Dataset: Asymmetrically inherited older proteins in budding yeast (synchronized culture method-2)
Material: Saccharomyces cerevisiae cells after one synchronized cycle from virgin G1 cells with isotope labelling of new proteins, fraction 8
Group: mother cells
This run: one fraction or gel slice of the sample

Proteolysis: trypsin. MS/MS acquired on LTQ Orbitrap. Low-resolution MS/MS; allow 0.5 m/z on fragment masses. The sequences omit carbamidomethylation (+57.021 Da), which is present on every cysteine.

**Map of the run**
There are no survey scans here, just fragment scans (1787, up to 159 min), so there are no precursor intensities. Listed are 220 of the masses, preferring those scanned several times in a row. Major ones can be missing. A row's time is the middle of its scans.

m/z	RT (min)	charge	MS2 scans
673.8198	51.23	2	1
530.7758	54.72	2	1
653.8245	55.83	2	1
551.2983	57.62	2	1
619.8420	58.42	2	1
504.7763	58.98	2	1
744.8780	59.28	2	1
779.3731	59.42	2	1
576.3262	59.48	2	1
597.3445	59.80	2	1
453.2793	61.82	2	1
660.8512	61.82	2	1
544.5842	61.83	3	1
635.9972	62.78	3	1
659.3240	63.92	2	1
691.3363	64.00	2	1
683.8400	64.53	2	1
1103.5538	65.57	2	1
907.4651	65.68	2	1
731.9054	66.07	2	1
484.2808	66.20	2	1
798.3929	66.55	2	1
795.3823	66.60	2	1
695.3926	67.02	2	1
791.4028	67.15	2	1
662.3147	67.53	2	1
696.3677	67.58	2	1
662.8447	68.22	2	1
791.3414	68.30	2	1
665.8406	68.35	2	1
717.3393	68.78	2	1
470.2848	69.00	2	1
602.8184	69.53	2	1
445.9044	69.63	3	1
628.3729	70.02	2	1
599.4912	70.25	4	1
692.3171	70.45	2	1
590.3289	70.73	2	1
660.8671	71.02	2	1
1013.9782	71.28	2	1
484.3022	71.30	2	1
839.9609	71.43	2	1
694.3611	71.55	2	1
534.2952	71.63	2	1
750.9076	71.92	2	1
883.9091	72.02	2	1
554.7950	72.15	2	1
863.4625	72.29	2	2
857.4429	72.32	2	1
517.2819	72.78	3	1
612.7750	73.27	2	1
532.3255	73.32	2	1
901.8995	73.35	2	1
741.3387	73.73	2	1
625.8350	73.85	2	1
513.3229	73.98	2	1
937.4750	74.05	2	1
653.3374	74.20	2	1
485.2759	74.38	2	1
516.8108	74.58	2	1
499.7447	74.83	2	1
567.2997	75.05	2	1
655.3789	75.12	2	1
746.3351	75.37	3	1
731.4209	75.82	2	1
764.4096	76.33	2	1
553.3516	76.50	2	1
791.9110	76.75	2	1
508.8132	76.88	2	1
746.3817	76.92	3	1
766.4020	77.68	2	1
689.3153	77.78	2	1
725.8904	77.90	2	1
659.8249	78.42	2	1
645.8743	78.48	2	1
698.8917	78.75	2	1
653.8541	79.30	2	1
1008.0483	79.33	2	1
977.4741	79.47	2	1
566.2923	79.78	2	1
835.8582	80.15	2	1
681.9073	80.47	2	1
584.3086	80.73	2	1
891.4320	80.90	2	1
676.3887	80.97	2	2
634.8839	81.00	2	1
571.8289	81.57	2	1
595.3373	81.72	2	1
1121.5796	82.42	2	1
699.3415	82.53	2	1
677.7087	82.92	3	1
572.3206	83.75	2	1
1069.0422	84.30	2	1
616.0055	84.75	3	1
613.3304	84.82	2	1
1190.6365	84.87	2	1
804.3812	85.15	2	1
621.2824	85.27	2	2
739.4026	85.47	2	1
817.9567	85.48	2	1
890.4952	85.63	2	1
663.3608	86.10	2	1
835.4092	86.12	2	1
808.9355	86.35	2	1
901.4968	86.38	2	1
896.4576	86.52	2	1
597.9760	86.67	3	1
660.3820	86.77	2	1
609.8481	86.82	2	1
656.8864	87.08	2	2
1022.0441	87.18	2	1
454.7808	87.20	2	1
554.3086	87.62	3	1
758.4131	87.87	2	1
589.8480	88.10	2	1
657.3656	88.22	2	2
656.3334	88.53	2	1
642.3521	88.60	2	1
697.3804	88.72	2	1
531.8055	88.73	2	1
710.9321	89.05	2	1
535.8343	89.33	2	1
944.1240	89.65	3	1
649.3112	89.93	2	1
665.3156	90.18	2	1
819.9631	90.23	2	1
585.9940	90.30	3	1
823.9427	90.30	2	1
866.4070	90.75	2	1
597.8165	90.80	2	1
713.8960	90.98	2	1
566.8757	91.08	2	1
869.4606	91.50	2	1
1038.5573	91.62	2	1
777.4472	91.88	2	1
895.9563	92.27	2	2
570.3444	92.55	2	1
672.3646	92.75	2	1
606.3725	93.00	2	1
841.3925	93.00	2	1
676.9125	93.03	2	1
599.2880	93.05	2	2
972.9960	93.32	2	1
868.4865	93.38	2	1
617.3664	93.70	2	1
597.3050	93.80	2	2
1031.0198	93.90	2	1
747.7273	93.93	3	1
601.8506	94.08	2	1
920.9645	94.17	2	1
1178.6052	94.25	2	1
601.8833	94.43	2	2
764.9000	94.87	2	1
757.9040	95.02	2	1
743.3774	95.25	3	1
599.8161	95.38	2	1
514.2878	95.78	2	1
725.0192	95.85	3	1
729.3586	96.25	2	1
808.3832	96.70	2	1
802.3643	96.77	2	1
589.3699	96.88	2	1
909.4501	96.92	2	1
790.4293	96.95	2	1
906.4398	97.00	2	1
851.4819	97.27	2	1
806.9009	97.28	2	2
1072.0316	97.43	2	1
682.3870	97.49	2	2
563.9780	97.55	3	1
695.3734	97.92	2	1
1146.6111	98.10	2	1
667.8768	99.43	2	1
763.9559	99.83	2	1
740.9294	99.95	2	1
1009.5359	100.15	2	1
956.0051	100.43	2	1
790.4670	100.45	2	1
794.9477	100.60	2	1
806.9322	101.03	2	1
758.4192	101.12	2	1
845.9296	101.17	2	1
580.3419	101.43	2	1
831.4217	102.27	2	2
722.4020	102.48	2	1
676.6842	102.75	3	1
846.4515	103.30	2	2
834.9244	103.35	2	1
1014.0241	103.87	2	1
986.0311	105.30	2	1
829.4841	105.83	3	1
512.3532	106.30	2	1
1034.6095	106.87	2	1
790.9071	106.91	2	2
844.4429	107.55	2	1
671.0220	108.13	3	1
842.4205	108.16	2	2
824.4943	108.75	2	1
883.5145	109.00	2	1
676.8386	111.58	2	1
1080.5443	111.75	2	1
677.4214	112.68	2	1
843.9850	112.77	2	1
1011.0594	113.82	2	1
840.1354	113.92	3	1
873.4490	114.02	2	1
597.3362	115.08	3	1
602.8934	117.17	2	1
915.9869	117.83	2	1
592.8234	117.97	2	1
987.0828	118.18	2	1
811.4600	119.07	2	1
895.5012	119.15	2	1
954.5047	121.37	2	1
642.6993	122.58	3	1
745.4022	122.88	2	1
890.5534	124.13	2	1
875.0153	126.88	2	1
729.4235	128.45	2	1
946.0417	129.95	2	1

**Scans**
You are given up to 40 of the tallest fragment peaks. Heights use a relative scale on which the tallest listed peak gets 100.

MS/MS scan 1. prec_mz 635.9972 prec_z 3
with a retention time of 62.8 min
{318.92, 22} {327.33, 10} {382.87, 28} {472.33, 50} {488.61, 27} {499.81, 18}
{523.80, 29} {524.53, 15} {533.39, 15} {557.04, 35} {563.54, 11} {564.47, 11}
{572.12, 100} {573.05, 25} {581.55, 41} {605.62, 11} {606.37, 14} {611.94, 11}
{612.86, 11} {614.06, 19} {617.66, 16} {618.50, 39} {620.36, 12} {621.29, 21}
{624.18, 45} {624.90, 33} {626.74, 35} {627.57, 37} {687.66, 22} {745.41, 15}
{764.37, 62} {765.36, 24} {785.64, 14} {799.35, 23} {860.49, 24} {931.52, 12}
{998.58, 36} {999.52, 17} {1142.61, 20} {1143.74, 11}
Putative peptide: RHLNDQPNADIVTIGDK
Certainty: 90%
Source protein: ATP synthase subunit gamma, mitochondrial (ATP3, P38077)
Assigned peaks: b5(2+) or y3 318.92, b6(2+) 382.87, b8(2+) 488.61, y5 533.39, y11(2+) 572.12, b10(2+) 581.55, b12(2+) 687.66, y7 745.41, b6 764.37, b6 13C 765.36, b14-H2O(2+) 785.64, y8 860.49, y9 931.52, y11 1142.61, y11 13C 1143.74

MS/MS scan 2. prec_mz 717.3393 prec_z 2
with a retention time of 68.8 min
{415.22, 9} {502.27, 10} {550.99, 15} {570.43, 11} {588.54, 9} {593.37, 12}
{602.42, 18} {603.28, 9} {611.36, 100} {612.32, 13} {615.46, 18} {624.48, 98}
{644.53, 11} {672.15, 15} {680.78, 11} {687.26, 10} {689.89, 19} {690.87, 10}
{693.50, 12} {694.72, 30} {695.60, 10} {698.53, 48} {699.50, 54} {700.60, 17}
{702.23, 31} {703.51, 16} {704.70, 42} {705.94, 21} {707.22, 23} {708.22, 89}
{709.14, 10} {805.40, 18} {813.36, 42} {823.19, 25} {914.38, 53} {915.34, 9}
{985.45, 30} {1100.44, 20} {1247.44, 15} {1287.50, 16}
Putative peptide: SVFDATSDPVMHK
Certainty: 99%
Source protein: 26S proteasome regulatory subunit RPN1 (RPN1, P38764)
Assigned peaks: y3 415.22, b5-H2O 502.27, y10(2+) 550.99, y5 611.36, y5 13C 612.32, y11(2+) 624.48, y7 813.36, b8 823.19, y8 914.38, y8 13C 915.34, y9 985.45, y10 1100.44, y11 1247.44, b12 1287.50

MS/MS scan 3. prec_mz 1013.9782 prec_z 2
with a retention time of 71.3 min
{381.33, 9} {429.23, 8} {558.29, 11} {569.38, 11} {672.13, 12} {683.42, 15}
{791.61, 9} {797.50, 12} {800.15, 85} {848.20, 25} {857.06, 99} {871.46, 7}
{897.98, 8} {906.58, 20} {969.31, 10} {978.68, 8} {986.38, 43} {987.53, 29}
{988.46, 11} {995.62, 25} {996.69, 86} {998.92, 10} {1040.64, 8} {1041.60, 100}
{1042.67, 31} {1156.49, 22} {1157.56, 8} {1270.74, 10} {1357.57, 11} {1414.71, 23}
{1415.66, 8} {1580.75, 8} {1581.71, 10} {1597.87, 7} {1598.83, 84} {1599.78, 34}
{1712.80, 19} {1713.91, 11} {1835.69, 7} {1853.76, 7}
Putative peptide: NTVNPSGSNDPFNNSTSLR[Label:13C(6)]
Certainty: 99%
Source protein: Exocyst complex component EXO84 (EXO84, P38261)
Assigned peaks: y3 381.33, b4 429.23, y5 569.38, y6 683.42, y7 797.50, y15(2+) 800.15, y16-H2O(2+) 848.20, y16(2+) 857.06, b9 871.46, y17(2+) 906.58, b10 986.38, b10 13C 987.53, y9 1041.60, y9 13C 1042.67, y10 1156.49, y10 13C 1157.56, y11 1270.74, y12 1357.57, y13 1414.71, y13 13C 1415.66, y15-H2O 1580.75, y15-NH3 1581.71, y15 1598.83, y15 13C 1599.78, y16 1712.80, y16 13C 1713.91

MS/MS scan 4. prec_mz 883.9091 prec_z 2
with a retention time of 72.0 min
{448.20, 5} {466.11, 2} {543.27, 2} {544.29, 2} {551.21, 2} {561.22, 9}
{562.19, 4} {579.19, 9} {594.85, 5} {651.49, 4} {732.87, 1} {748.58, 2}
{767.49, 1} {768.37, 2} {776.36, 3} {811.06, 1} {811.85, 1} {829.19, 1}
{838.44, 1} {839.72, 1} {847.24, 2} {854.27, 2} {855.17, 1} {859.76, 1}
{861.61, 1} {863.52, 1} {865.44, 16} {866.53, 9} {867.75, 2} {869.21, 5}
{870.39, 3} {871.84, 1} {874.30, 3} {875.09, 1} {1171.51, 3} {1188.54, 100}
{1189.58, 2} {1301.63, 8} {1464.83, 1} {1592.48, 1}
Putative peptide: NTSYIPNNDNCLSVR
Certainty: 99%
Source protein: Ribosome biogenesis protein UTP30 (UTP30, P36144)
Assigned peaks: b4-H2O 448.20, b5-H2O 561.22, b5 579.19, y10(2+) 594.85, y11(2+) 651.49, y13(2+) 776.36, y10-NH3 1171.51, y10 1188.54, y10 13C 1189.58, y11 1301.63

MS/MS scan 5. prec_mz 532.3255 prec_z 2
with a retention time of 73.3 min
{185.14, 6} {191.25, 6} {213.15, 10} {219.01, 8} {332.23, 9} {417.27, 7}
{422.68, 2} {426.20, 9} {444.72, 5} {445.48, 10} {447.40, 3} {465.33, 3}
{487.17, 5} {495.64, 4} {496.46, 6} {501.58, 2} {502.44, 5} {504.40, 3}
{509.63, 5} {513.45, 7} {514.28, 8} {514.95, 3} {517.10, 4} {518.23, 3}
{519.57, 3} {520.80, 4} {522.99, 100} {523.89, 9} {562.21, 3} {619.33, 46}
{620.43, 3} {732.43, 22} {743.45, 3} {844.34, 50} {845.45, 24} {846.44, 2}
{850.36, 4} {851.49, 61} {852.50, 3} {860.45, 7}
Putative peptide: FALIISSKGK
Certainty: 85%
Close rivals: something else [15%]
Source protein: Putative uncharacterized membrane protein IRC2 (IRC2, A0A023PXB5)
Assigned peaks: b2 219.01, y3 or b3 332.23, a4 417.27, precursor-H2O(2+) 522.99, y6 619.33, y6 13C 620.43, y7 or b7 732.43, b8 860.45

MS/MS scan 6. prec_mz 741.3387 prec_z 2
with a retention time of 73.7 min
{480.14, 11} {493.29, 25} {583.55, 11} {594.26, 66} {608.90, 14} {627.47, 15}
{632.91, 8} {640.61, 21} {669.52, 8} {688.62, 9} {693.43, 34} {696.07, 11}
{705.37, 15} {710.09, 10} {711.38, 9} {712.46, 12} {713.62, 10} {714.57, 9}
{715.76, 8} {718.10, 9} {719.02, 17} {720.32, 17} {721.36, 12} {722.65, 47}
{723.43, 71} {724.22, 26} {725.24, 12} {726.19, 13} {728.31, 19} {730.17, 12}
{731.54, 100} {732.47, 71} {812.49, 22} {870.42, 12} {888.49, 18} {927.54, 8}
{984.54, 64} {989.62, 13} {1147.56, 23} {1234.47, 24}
Putative peptide: CSSYGDLVTSQMK[Label:13C(6)]
Certainty: 85%
Close rivals: something else [15%]
Source protein: ATP-dependent helicase FUN30 (FUN30, P31380)
Assigned peaks: b4-H2O 480.14, y7 812.49, y8 927.54, y9 984.54, y10 1147.56, y11 1234.47

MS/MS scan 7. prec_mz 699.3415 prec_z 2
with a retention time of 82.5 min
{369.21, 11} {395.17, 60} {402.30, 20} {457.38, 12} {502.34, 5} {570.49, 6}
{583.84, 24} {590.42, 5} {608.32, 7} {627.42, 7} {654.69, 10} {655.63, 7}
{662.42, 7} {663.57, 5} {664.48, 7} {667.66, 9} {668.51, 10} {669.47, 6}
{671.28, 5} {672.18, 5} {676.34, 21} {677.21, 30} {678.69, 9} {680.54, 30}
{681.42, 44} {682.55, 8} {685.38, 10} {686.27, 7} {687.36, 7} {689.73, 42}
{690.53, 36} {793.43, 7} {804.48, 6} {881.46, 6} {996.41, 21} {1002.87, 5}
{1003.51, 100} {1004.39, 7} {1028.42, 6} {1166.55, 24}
Putative peptide: CAYPIDYIPSAK
Certainty: 90%
Source protein: Phosphoenolpyruvate carboxykinase (ATP) (PCK1, P10963)
Assigned peaks: b3 395.17, y4 402.30, y9(2+) 502.34, y10(2+) 583.84, y7 793.43, b8 996.41, y9 1003.51, y9 13C 1004.39, y10 1166.55

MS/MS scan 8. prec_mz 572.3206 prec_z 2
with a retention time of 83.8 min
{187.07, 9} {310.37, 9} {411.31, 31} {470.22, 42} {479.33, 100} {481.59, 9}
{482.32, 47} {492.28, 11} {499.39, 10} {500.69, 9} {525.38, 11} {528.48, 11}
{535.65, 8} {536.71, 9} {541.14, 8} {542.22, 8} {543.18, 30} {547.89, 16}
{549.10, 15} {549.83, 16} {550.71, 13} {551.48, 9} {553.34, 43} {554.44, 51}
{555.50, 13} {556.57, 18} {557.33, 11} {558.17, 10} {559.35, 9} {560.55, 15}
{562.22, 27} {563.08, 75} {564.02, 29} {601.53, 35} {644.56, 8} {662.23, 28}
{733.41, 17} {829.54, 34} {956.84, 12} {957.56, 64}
Putative peptide: SVQDILATYK[Label:13C(6)]
Certainty: 45%
Close rivals: something else [55%]
Source protein: Protein transport protein SEC24 (SEC24, P40482), if the peptide is right
Assigned peaks: b2 187.07, y8(2+) 479.33, b5-H2O 525.38, b5 543.18, precursor-H2O(2+) 563.08, y5 601.53, y7 829.54, y8 957.56

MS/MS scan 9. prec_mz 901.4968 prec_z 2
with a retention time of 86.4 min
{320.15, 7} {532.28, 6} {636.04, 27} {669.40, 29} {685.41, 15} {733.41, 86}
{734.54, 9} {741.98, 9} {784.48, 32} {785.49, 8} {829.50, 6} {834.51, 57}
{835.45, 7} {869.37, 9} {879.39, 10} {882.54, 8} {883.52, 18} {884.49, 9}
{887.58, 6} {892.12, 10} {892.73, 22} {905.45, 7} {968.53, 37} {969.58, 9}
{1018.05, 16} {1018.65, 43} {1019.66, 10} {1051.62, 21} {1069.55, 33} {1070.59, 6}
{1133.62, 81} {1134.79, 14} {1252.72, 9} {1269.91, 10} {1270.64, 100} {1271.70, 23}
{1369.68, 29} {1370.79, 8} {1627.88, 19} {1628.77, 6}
Putative peptide: YGVIVHDIATPNLIDR[Label:13C(6)]
Certainty: 99%
Source protein: Mannose-1-phosphate guanyltransferase (PSA1, P41940)
Assigned peaks: b3 320.15, b5 532.28, y11(2+) 636.04, b6 669.40, y12(2+) 685.41, y6 733.41, y6 13C 734.54, y13(2+) 741.98, b7 784.48, b7 13C 785.49, y7 834.51, y7 13C 835.45, b8-H2O 879.39, y8-H2O 887.58, precursor-H2O(2+) 892.73, y8 905.45, b9 968.53, b9 13C 969.58, y9 1018.65, y9 13C 1019.66, b10-H2O 1051.62, b10 1069.55, b10 13C 1070.59, y10 1133.62, y10 13C 1134.79, y11-H2O or a12 1252.72, y11 1270.64, y11 13C 1271.70, y12 1369.68, y12 13C 1370.79

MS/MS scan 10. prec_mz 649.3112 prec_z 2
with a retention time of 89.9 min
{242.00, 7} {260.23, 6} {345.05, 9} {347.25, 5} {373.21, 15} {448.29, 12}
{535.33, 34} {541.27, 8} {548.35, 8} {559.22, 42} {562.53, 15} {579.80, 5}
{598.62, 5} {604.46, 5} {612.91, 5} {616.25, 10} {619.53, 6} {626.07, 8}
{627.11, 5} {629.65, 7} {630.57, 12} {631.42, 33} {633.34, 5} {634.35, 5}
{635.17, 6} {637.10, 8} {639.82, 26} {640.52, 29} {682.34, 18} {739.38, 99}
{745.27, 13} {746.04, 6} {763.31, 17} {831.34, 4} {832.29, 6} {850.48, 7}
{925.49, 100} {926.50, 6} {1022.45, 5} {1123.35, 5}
Putative peptide: DSGLWGFSTATR
Certainty: 99%
Source protein: Cytochrome b-c1 complex subunit 1, mitochondrial (COR1, P07256)
Assigned peaks: b3-H2O 242.00, b3 260.23, a4 345.05, y3 347.25, b4 373.21, y4 448.29, y5 535.33, b5-H2O 541.27, y10(2+) 548.35, b5 559.22, b6 616.25, precursor-H2O(2+) 640.52, y6 682.34, y7 739.38, b7-H2O 745.27, b7 763.31, b8-H2O 832.29, b8 850.48, y8 925.49, y8 13C 926.50, b10 1022.45

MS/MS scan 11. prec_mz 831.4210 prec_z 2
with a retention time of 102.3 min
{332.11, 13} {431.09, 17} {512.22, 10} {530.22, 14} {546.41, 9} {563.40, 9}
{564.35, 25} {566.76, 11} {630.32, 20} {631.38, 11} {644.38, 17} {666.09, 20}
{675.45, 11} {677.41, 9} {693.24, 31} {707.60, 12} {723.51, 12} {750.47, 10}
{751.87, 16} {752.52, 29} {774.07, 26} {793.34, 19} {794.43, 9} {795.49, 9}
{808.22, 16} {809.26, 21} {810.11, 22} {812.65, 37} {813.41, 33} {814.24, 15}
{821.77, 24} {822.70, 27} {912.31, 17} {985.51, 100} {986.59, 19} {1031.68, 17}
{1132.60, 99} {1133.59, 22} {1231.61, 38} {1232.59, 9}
Putative peptide: DTDVVFPVHFLMNK
Certainty: 90%
Source protein: Nucleoporin NUP157 (NUP157, P40064)
Assigned peaks: b3 332.11, b4 431.09, b5-H2O 512.22, b5 530.22, y9(2+) 566.76, y11(2+) 666.09, b6 677.41, y12(2+) 723.51, y13(2+) 774.07, precursor-H2O(2+) 822.70, y8 985.51, y8 13C 986.59, y9 1132.60, y9 13C 1133.59, y10 1231.61, y10 13C 1232.59

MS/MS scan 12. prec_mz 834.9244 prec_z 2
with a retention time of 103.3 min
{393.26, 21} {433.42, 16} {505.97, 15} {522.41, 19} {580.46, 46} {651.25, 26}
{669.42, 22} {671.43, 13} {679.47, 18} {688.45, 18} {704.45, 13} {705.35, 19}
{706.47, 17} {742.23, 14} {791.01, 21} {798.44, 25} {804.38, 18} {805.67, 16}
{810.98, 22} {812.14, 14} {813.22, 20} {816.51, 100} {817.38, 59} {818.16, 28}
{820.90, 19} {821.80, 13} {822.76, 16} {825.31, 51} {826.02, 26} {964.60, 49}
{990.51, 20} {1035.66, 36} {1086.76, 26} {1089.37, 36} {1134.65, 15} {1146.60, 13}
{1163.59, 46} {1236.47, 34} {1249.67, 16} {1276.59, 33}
Putative peptide: NFMIQAGDIVFGTQK
Certainty: 99%
Source protein: Peptidyl-prolyl cis-trans isomerase CYP7 (CPR7, P47103)
Assigned peaks: b3 393.26, y4 433.42, y5 580.46, y6 679.47, b6-NH3 688.45, y13(2+) 704.45, b6 705.35, precursor-H2O(2+) 826.02, y9 964.60, b9 990.51, y10 1035.66, b10 1089.37, y11-NH3 1146.60, y11 1163.59, b11 1236.47, y12 1276.59

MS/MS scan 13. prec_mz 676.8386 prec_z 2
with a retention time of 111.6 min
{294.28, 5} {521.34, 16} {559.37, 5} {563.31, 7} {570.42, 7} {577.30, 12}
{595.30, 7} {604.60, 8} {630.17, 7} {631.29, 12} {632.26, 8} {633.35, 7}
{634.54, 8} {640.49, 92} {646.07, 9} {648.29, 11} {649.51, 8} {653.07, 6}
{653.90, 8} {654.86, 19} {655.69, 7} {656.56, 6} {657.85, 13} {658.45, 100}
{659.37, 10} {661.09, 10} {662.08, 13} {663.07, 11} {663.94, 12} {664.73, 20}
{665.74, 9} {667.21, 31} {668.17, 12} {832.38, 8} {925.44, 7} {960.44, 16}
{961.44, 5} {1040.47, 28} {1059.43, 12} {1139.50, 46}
Putative peptide: NVVDCMINIFK
Certainty: 99%
Source protein: Peroxisomal adenine nucleotide transporter 1 (ANT1, Q06497)
Assigned peaks: y2 294.28, y4 521.34, y5 634.54, b7 832.38, y7 925.44, y8 1040.47, b9 1059.43, y9 1139.50

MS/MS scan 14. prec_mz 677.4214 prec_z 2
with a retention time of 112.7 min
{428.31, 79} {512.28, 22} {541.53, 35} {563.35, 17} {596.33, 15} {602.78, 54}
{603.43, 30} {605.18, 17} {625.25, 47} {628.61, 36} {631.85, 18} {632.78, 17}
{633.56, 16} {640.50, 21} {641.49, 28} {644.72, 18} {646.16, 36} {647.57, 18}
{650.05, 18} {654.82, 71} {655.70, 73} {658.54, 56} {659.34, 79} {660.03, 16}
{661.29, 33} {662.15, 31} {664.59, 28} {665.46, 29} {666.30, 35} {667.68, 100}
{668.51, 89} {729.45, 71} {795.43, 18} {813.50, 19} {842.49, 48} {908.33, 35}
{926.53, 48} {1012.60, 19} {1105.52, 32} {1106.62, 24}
Putative peptide: LDIGLLTSLPLAK
Certainty: 99%
Source protein: Inositol hexakisphosphate and diphosphoinositol-pentakisphosphate kinase (VIP1, Q06685)
Assigned peaks: y4 428.31, b5 512.28, y5 541.53, y11(2+) 563.35, b6 625.25, y7 729.45, b8-H2O 795.43, b8 813.50, y8 842.49, b9 926.53, y10 1012.60

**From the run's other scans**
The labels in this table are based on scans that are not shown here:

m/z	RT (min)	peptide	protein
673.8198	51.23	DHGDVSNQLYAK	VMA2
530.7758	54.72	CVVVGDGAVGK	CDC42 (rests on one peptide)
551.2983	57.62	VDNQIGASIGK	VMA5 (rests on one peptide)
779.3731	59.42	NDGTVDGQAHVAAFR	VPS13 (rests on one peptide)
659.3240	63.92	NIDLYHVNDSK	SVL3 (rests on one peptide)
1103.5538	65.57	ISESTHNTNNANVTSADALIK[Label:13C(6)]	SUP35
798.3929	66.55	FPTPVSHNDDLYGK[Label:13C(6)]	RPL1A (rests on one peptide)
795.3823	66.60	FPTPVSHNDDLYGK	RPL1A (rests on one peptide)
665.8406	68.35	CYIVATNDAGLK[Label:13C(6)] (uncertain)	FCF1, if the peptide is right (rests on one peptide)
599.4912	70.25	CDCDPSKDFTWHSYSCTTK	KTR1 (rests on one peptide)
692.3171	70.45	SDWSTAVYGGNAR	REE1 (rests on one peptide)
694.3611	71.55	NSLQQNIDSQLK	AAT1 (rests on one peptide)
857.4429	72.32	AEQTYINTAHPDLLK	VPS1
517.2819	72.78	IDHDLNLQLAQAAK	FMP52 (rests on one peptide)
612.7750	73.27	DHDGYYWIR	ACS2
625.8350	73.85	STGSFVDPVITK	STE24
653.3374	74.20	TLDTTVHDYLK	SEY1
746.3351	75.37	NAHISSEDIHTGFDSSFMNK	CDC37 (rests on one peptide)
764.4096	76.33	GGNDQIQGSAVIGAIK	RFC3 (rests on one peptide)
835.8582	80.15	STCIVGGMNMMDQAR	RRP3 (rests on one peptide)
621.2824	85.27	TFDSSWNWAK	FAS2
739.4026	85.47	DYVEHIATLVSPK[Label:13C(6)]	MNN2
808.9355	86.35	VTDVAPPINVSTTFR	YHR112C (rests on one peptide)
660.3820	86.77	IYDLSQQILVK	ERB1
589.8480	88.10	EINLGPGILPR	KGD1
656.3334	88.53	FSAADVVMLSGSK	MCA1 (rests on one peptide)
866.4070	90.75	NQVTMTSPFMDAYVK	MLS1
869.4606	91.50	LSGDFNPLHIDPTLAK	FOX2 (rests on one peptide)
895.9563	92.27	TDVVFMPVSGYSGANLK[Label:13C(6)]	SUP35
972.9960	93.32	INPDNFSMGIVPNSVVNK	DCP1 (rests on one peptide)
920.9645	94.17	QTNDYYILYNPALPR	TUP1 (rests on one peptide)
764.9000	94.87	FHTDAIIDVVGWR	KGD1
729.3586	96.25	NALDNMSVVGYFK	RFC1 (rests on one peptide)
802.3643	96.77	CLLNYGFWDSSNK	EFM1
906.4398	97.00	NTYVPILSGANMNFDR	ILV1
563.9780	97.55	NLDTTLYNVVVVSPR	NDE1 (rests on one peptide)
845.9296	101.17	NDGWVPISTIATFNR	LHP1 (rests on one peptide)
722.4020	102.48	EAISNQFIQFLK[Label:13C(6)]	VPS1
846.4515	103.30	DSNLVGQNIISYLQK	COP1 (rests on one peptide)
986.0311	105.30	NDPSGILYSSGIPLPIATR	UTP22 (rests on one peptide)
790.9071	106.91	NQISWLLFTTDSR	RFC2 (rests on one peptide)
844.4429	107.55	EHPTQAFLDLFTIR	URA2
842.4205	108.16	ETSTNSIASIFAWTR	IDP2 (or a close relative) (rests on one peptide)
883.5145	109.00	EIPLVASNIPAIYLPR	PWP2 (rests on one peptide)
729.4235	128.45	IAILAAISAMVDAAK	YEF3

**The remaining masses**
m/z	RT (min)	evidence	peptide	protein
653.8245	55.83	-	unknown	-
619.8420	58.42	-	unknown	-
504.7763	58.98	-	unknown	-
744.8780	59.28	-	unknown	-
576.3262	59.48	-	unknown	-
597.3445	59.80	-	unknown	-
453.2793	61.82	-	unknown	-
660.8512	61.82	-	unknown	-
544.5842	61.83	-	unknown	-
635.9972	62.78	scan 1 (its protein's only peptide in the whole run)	RHLNDQPNADIVTIGDK	ATP3 (rests on one peptide)
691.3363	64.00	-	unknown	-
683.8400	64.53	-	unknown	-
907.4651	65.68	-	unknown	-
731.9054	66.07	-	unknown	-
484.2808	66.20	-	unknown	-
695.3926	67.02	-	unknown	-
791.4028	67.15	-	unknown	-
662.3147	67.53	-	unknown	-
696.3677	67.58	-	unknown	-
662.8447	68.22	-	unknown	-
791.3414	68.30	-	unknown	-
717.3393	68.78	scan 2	SVFDATSDPVMHK	RPN1
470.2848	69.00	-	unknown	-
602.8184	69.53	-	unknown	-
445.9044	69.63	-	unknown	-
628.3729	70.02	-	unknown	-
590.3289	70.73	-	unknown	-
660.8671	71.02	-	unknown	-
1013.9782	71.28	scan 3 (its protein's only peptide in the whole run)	NTVNPSGSNDPFNNSTSLR[Label:13C(6)]	EXO84 (rests on one peptide)
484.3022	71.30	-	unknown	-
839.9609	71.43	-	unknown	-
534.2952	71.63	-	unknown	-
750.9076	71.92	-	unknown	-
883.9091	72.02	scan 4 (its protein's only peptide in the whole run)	NTSYIPNNDNCLSVR	UTP30 (rests on one peptide)
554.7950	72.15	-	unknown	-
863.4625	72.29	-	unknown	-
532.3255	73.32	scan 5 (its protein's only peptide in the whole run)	FALIISSKGK	IRC2 (rests on one peptide)
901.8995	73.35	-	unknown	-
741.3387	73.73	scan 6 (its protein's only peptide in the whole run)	CSSYGDLVTSQMK[Label:13C(6)]	FUN30 (rests on one peptide)
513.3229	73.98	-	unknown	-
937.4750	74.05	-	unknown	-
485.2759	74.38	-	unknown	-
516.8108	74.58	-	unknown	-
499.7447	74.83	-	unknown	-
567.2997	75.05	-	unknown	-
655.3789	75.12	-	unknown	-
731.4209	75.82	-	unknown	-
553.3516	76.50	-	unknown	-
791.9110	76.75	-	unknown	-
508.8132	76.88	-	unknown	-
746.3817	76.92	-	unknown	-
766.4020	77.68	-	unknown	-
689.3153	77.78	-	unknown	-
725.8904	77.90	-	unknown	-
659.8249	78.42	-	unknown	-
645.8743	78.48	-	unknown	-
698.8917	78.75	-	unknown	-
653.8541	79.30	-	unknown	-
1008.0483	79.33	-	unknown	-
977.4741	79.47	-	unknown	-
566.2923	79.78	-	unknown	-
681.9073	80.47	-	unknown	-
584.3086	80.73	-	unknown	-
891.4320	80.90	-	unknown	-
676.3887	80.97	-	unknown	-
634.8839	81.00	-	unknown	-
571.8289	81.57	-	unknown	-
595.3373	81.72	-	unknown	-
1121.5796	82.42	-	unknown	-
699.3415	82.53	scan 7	CAYPIDYIPSAK	PCK1
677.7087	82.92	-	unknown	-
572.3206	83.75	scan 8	SVQDILATYK[Label:13C(6)] (only a guess)	SEC24, if the peptide is right
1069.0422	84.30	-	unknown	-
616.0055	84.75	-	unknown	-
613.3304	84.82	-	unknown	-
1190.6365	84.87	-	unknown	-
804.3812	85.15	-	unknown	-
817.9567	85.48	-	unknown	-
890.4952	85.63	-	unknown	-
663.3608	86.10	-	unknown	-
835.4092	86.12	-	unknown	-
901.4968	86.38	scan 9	YGVIVHDIATPNLIDR[Label:13C(6)]	PSA1
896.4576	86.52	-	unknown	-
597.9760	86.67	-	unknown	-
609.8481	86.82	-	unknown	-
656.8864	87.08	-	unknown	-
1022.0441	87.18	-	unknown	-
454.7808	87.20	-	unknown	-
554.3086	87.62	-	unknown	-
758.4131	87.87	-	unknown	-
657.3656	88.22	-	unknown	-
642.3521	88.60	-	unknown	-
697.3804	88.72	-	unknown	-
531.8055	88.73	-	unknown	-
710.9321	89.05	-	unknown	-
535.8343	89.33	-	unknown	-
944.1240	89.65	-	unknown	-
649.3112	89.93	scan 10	DSGLWGFSTATR	COR1
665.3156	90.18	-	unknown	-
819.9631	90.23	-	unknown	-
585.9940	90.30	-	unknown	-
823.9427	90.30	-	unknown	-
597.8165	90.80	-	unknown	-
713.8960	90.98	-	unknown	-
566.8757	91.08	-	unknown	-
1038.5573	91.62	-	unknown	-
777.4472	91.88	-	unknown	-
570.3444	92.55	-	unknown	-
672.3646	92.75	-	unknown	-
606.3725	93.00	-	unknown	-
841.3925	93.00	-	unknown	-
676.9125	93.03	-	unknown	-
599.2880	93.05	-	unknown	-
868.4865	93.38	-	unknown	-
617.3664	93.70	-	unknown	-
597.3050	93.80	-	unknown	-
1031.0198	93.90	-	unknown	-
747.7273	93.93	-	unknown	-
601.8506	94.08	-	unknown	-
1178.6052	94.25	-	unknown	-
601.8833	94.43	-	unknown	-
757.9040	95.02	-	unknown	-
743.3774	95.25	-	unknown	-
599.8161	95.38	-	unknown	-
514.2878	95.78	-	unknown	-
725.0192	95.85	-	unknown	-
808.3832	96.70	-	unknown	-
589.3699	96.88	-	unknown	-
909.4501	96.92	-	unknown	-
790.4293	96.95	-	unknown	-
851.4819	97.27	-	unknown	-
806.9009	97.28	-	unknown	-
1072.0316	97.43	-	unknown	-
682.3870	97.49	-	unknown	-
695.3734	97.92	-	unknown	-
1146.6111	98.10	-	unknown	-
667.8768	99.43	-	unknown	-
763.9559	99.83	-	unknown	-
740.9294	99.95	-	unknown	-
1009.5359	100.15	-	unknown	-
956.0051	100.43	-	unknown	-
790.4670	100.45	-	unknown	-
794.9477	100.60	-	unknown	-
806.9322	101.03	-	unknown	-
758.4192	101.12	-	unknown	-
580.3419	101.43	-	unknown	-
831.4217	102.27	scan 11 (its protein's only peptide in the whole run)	DTDVVFPVHFLMNK	NUP157 (rests on one peptide)
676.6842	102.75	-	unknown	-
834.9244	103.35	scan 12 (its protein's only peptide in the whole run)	NFMIQAGDIVFGTQK	CPR7 (rests on one peptide)
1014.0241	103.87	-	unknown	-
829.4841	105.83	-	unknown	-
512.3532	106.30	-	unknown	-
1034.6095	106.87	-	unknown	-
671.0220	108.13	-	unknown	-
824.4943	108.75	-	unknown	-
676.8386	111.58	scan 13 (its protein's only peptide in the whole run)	NVVDCMINIFK	ANT1 (rests on one peptide)
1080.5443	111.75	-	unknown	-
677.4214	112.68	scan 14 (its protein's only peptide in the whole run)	LDIGLLTSLPLAK	VIP1 (rests on one peptide)
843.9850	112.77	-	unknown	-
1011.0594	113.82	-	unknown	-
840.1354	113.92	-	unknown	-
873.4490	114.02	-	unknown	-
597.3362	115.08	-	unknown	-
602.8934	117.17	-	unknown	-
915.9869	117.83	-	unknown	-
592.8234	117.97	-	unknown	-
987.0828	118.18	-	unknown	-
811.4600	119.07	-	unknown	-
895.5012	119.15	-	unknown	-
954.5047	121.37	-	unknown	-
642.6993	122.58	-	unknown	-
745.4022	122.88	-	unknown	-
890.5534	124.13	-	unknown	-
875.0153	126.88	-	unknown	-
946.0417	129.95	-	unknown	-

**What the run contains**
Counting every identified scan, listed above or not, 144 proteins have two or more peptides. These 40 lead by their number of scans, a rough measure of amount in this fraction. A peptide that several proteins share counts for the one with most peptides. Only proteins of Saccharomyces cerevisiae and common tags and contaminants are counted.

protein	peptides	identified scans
Phosphoglycerate kinase (PGK1, P00560)	3	33
Alcohol dehydrogenase 1 (ADH1, P00330)	3	23
Pyruvate decarboxylase isozyme 1 (PDC1, P06169)	3	12
Fatty acid synthase subunit alpha (FAS2, P19097)	7	10
Heat shock protein SSA1 (SSA1, P10591)	5	10
Large ribosomal subunit protein uL14A (RPL23A, P0CX41)	2	8
Cell wall mannoprotein HSP150 (HSP150, P32478)	7	7
Elongation factor 2 (EFT1, P32324)	7	7
Multifunctional protein URA2 (URA2, P07259)	6	7
Transposon Ty1-ER1 Gag-Pol polyprotein (TY1B-ER1, Q03612) (or a close relative)	5	6
Importin subunit beta-4 (KAP123, P40069)	5	6
ATP-dependent 6-phosphofructokinase subunit alpha (PFK1, P16861)	4	6
ATP synthase subunit alpha, mitochondrial (ATP1, P07251)	5	5
Import motor subunit, mitochondrial (SSC1, P0CS90)	5	5
Non-selective voltage-gated ion channel 1 (POR1, P04840)	4	5
Mannose-1-phosphate guanyltransferase (PSA1, P41940)	3	5
Glutamate--tRNA ligase, cytoplasmic (GUS1, P46655)	3	5
Eukaryotic peptide chain release factor GTP-binding subunit (SUP35, P05453)	2	5
Low specificity L-threonine aldolase (GLY1, P37303)	2	5
Glucose-6-phosphate 1-dehydrogenase (ZWF1, P11412)	4	4
Heat shock protein 104 (HSP104, P31539)	4	4
Pyruvate kinase 1 (CDC19, P00549)	4	4
Adenosylhomocysteinase (SAH1, P39954)	4	4
FACT complex subunit SPT16 (SPT16, P32558)	4	4
V-type proton ATPase catalytic subunit A (VMA1, P17255)	4	4
Magnesium-activated aldehyde dehydrogenase, cytosolic (ALD6, P54115)	4	4
ATP synthase subunit beta, mitochondrial (ATP2, P00830)	4	4
ATP synthase subunit 5, mitochondrial (ATP5, P09457)	3	4
Malate synthase 1 (MLS1, P30952)	3	4
Phosphoglycerate mutase 1 (GPM1, P00950)	3	4
Tryptophan synthase (TRP5, P00931)	3	4
Peptidyl-prolyl cis-trans isomerase (CPR1, P14832)	3	4
Ketol-acid reductoisomerase, mitochondrial (ILV5, P06168)	3	4
Isoleucine--tRNA ligase, cytoplasmic (ILS1, P09436)	3	4
Cell division control protein 48 (CDC48, P25694)	3	4
Elongation factor 1-alpha (TEF1, P02994)	2	4
S-adenosylmethionine synthase 2 (SAM2, P19358) (or a close relative)	2	4
Heat shock protein homolog SSE1 (SSE1, P32589)	2	4
Protein transport protein SEC24 (SEC24, P40482)	2	4
Phosphatidylinositol-3-phosphatase SAC1 (SAC1, P32368)	3	3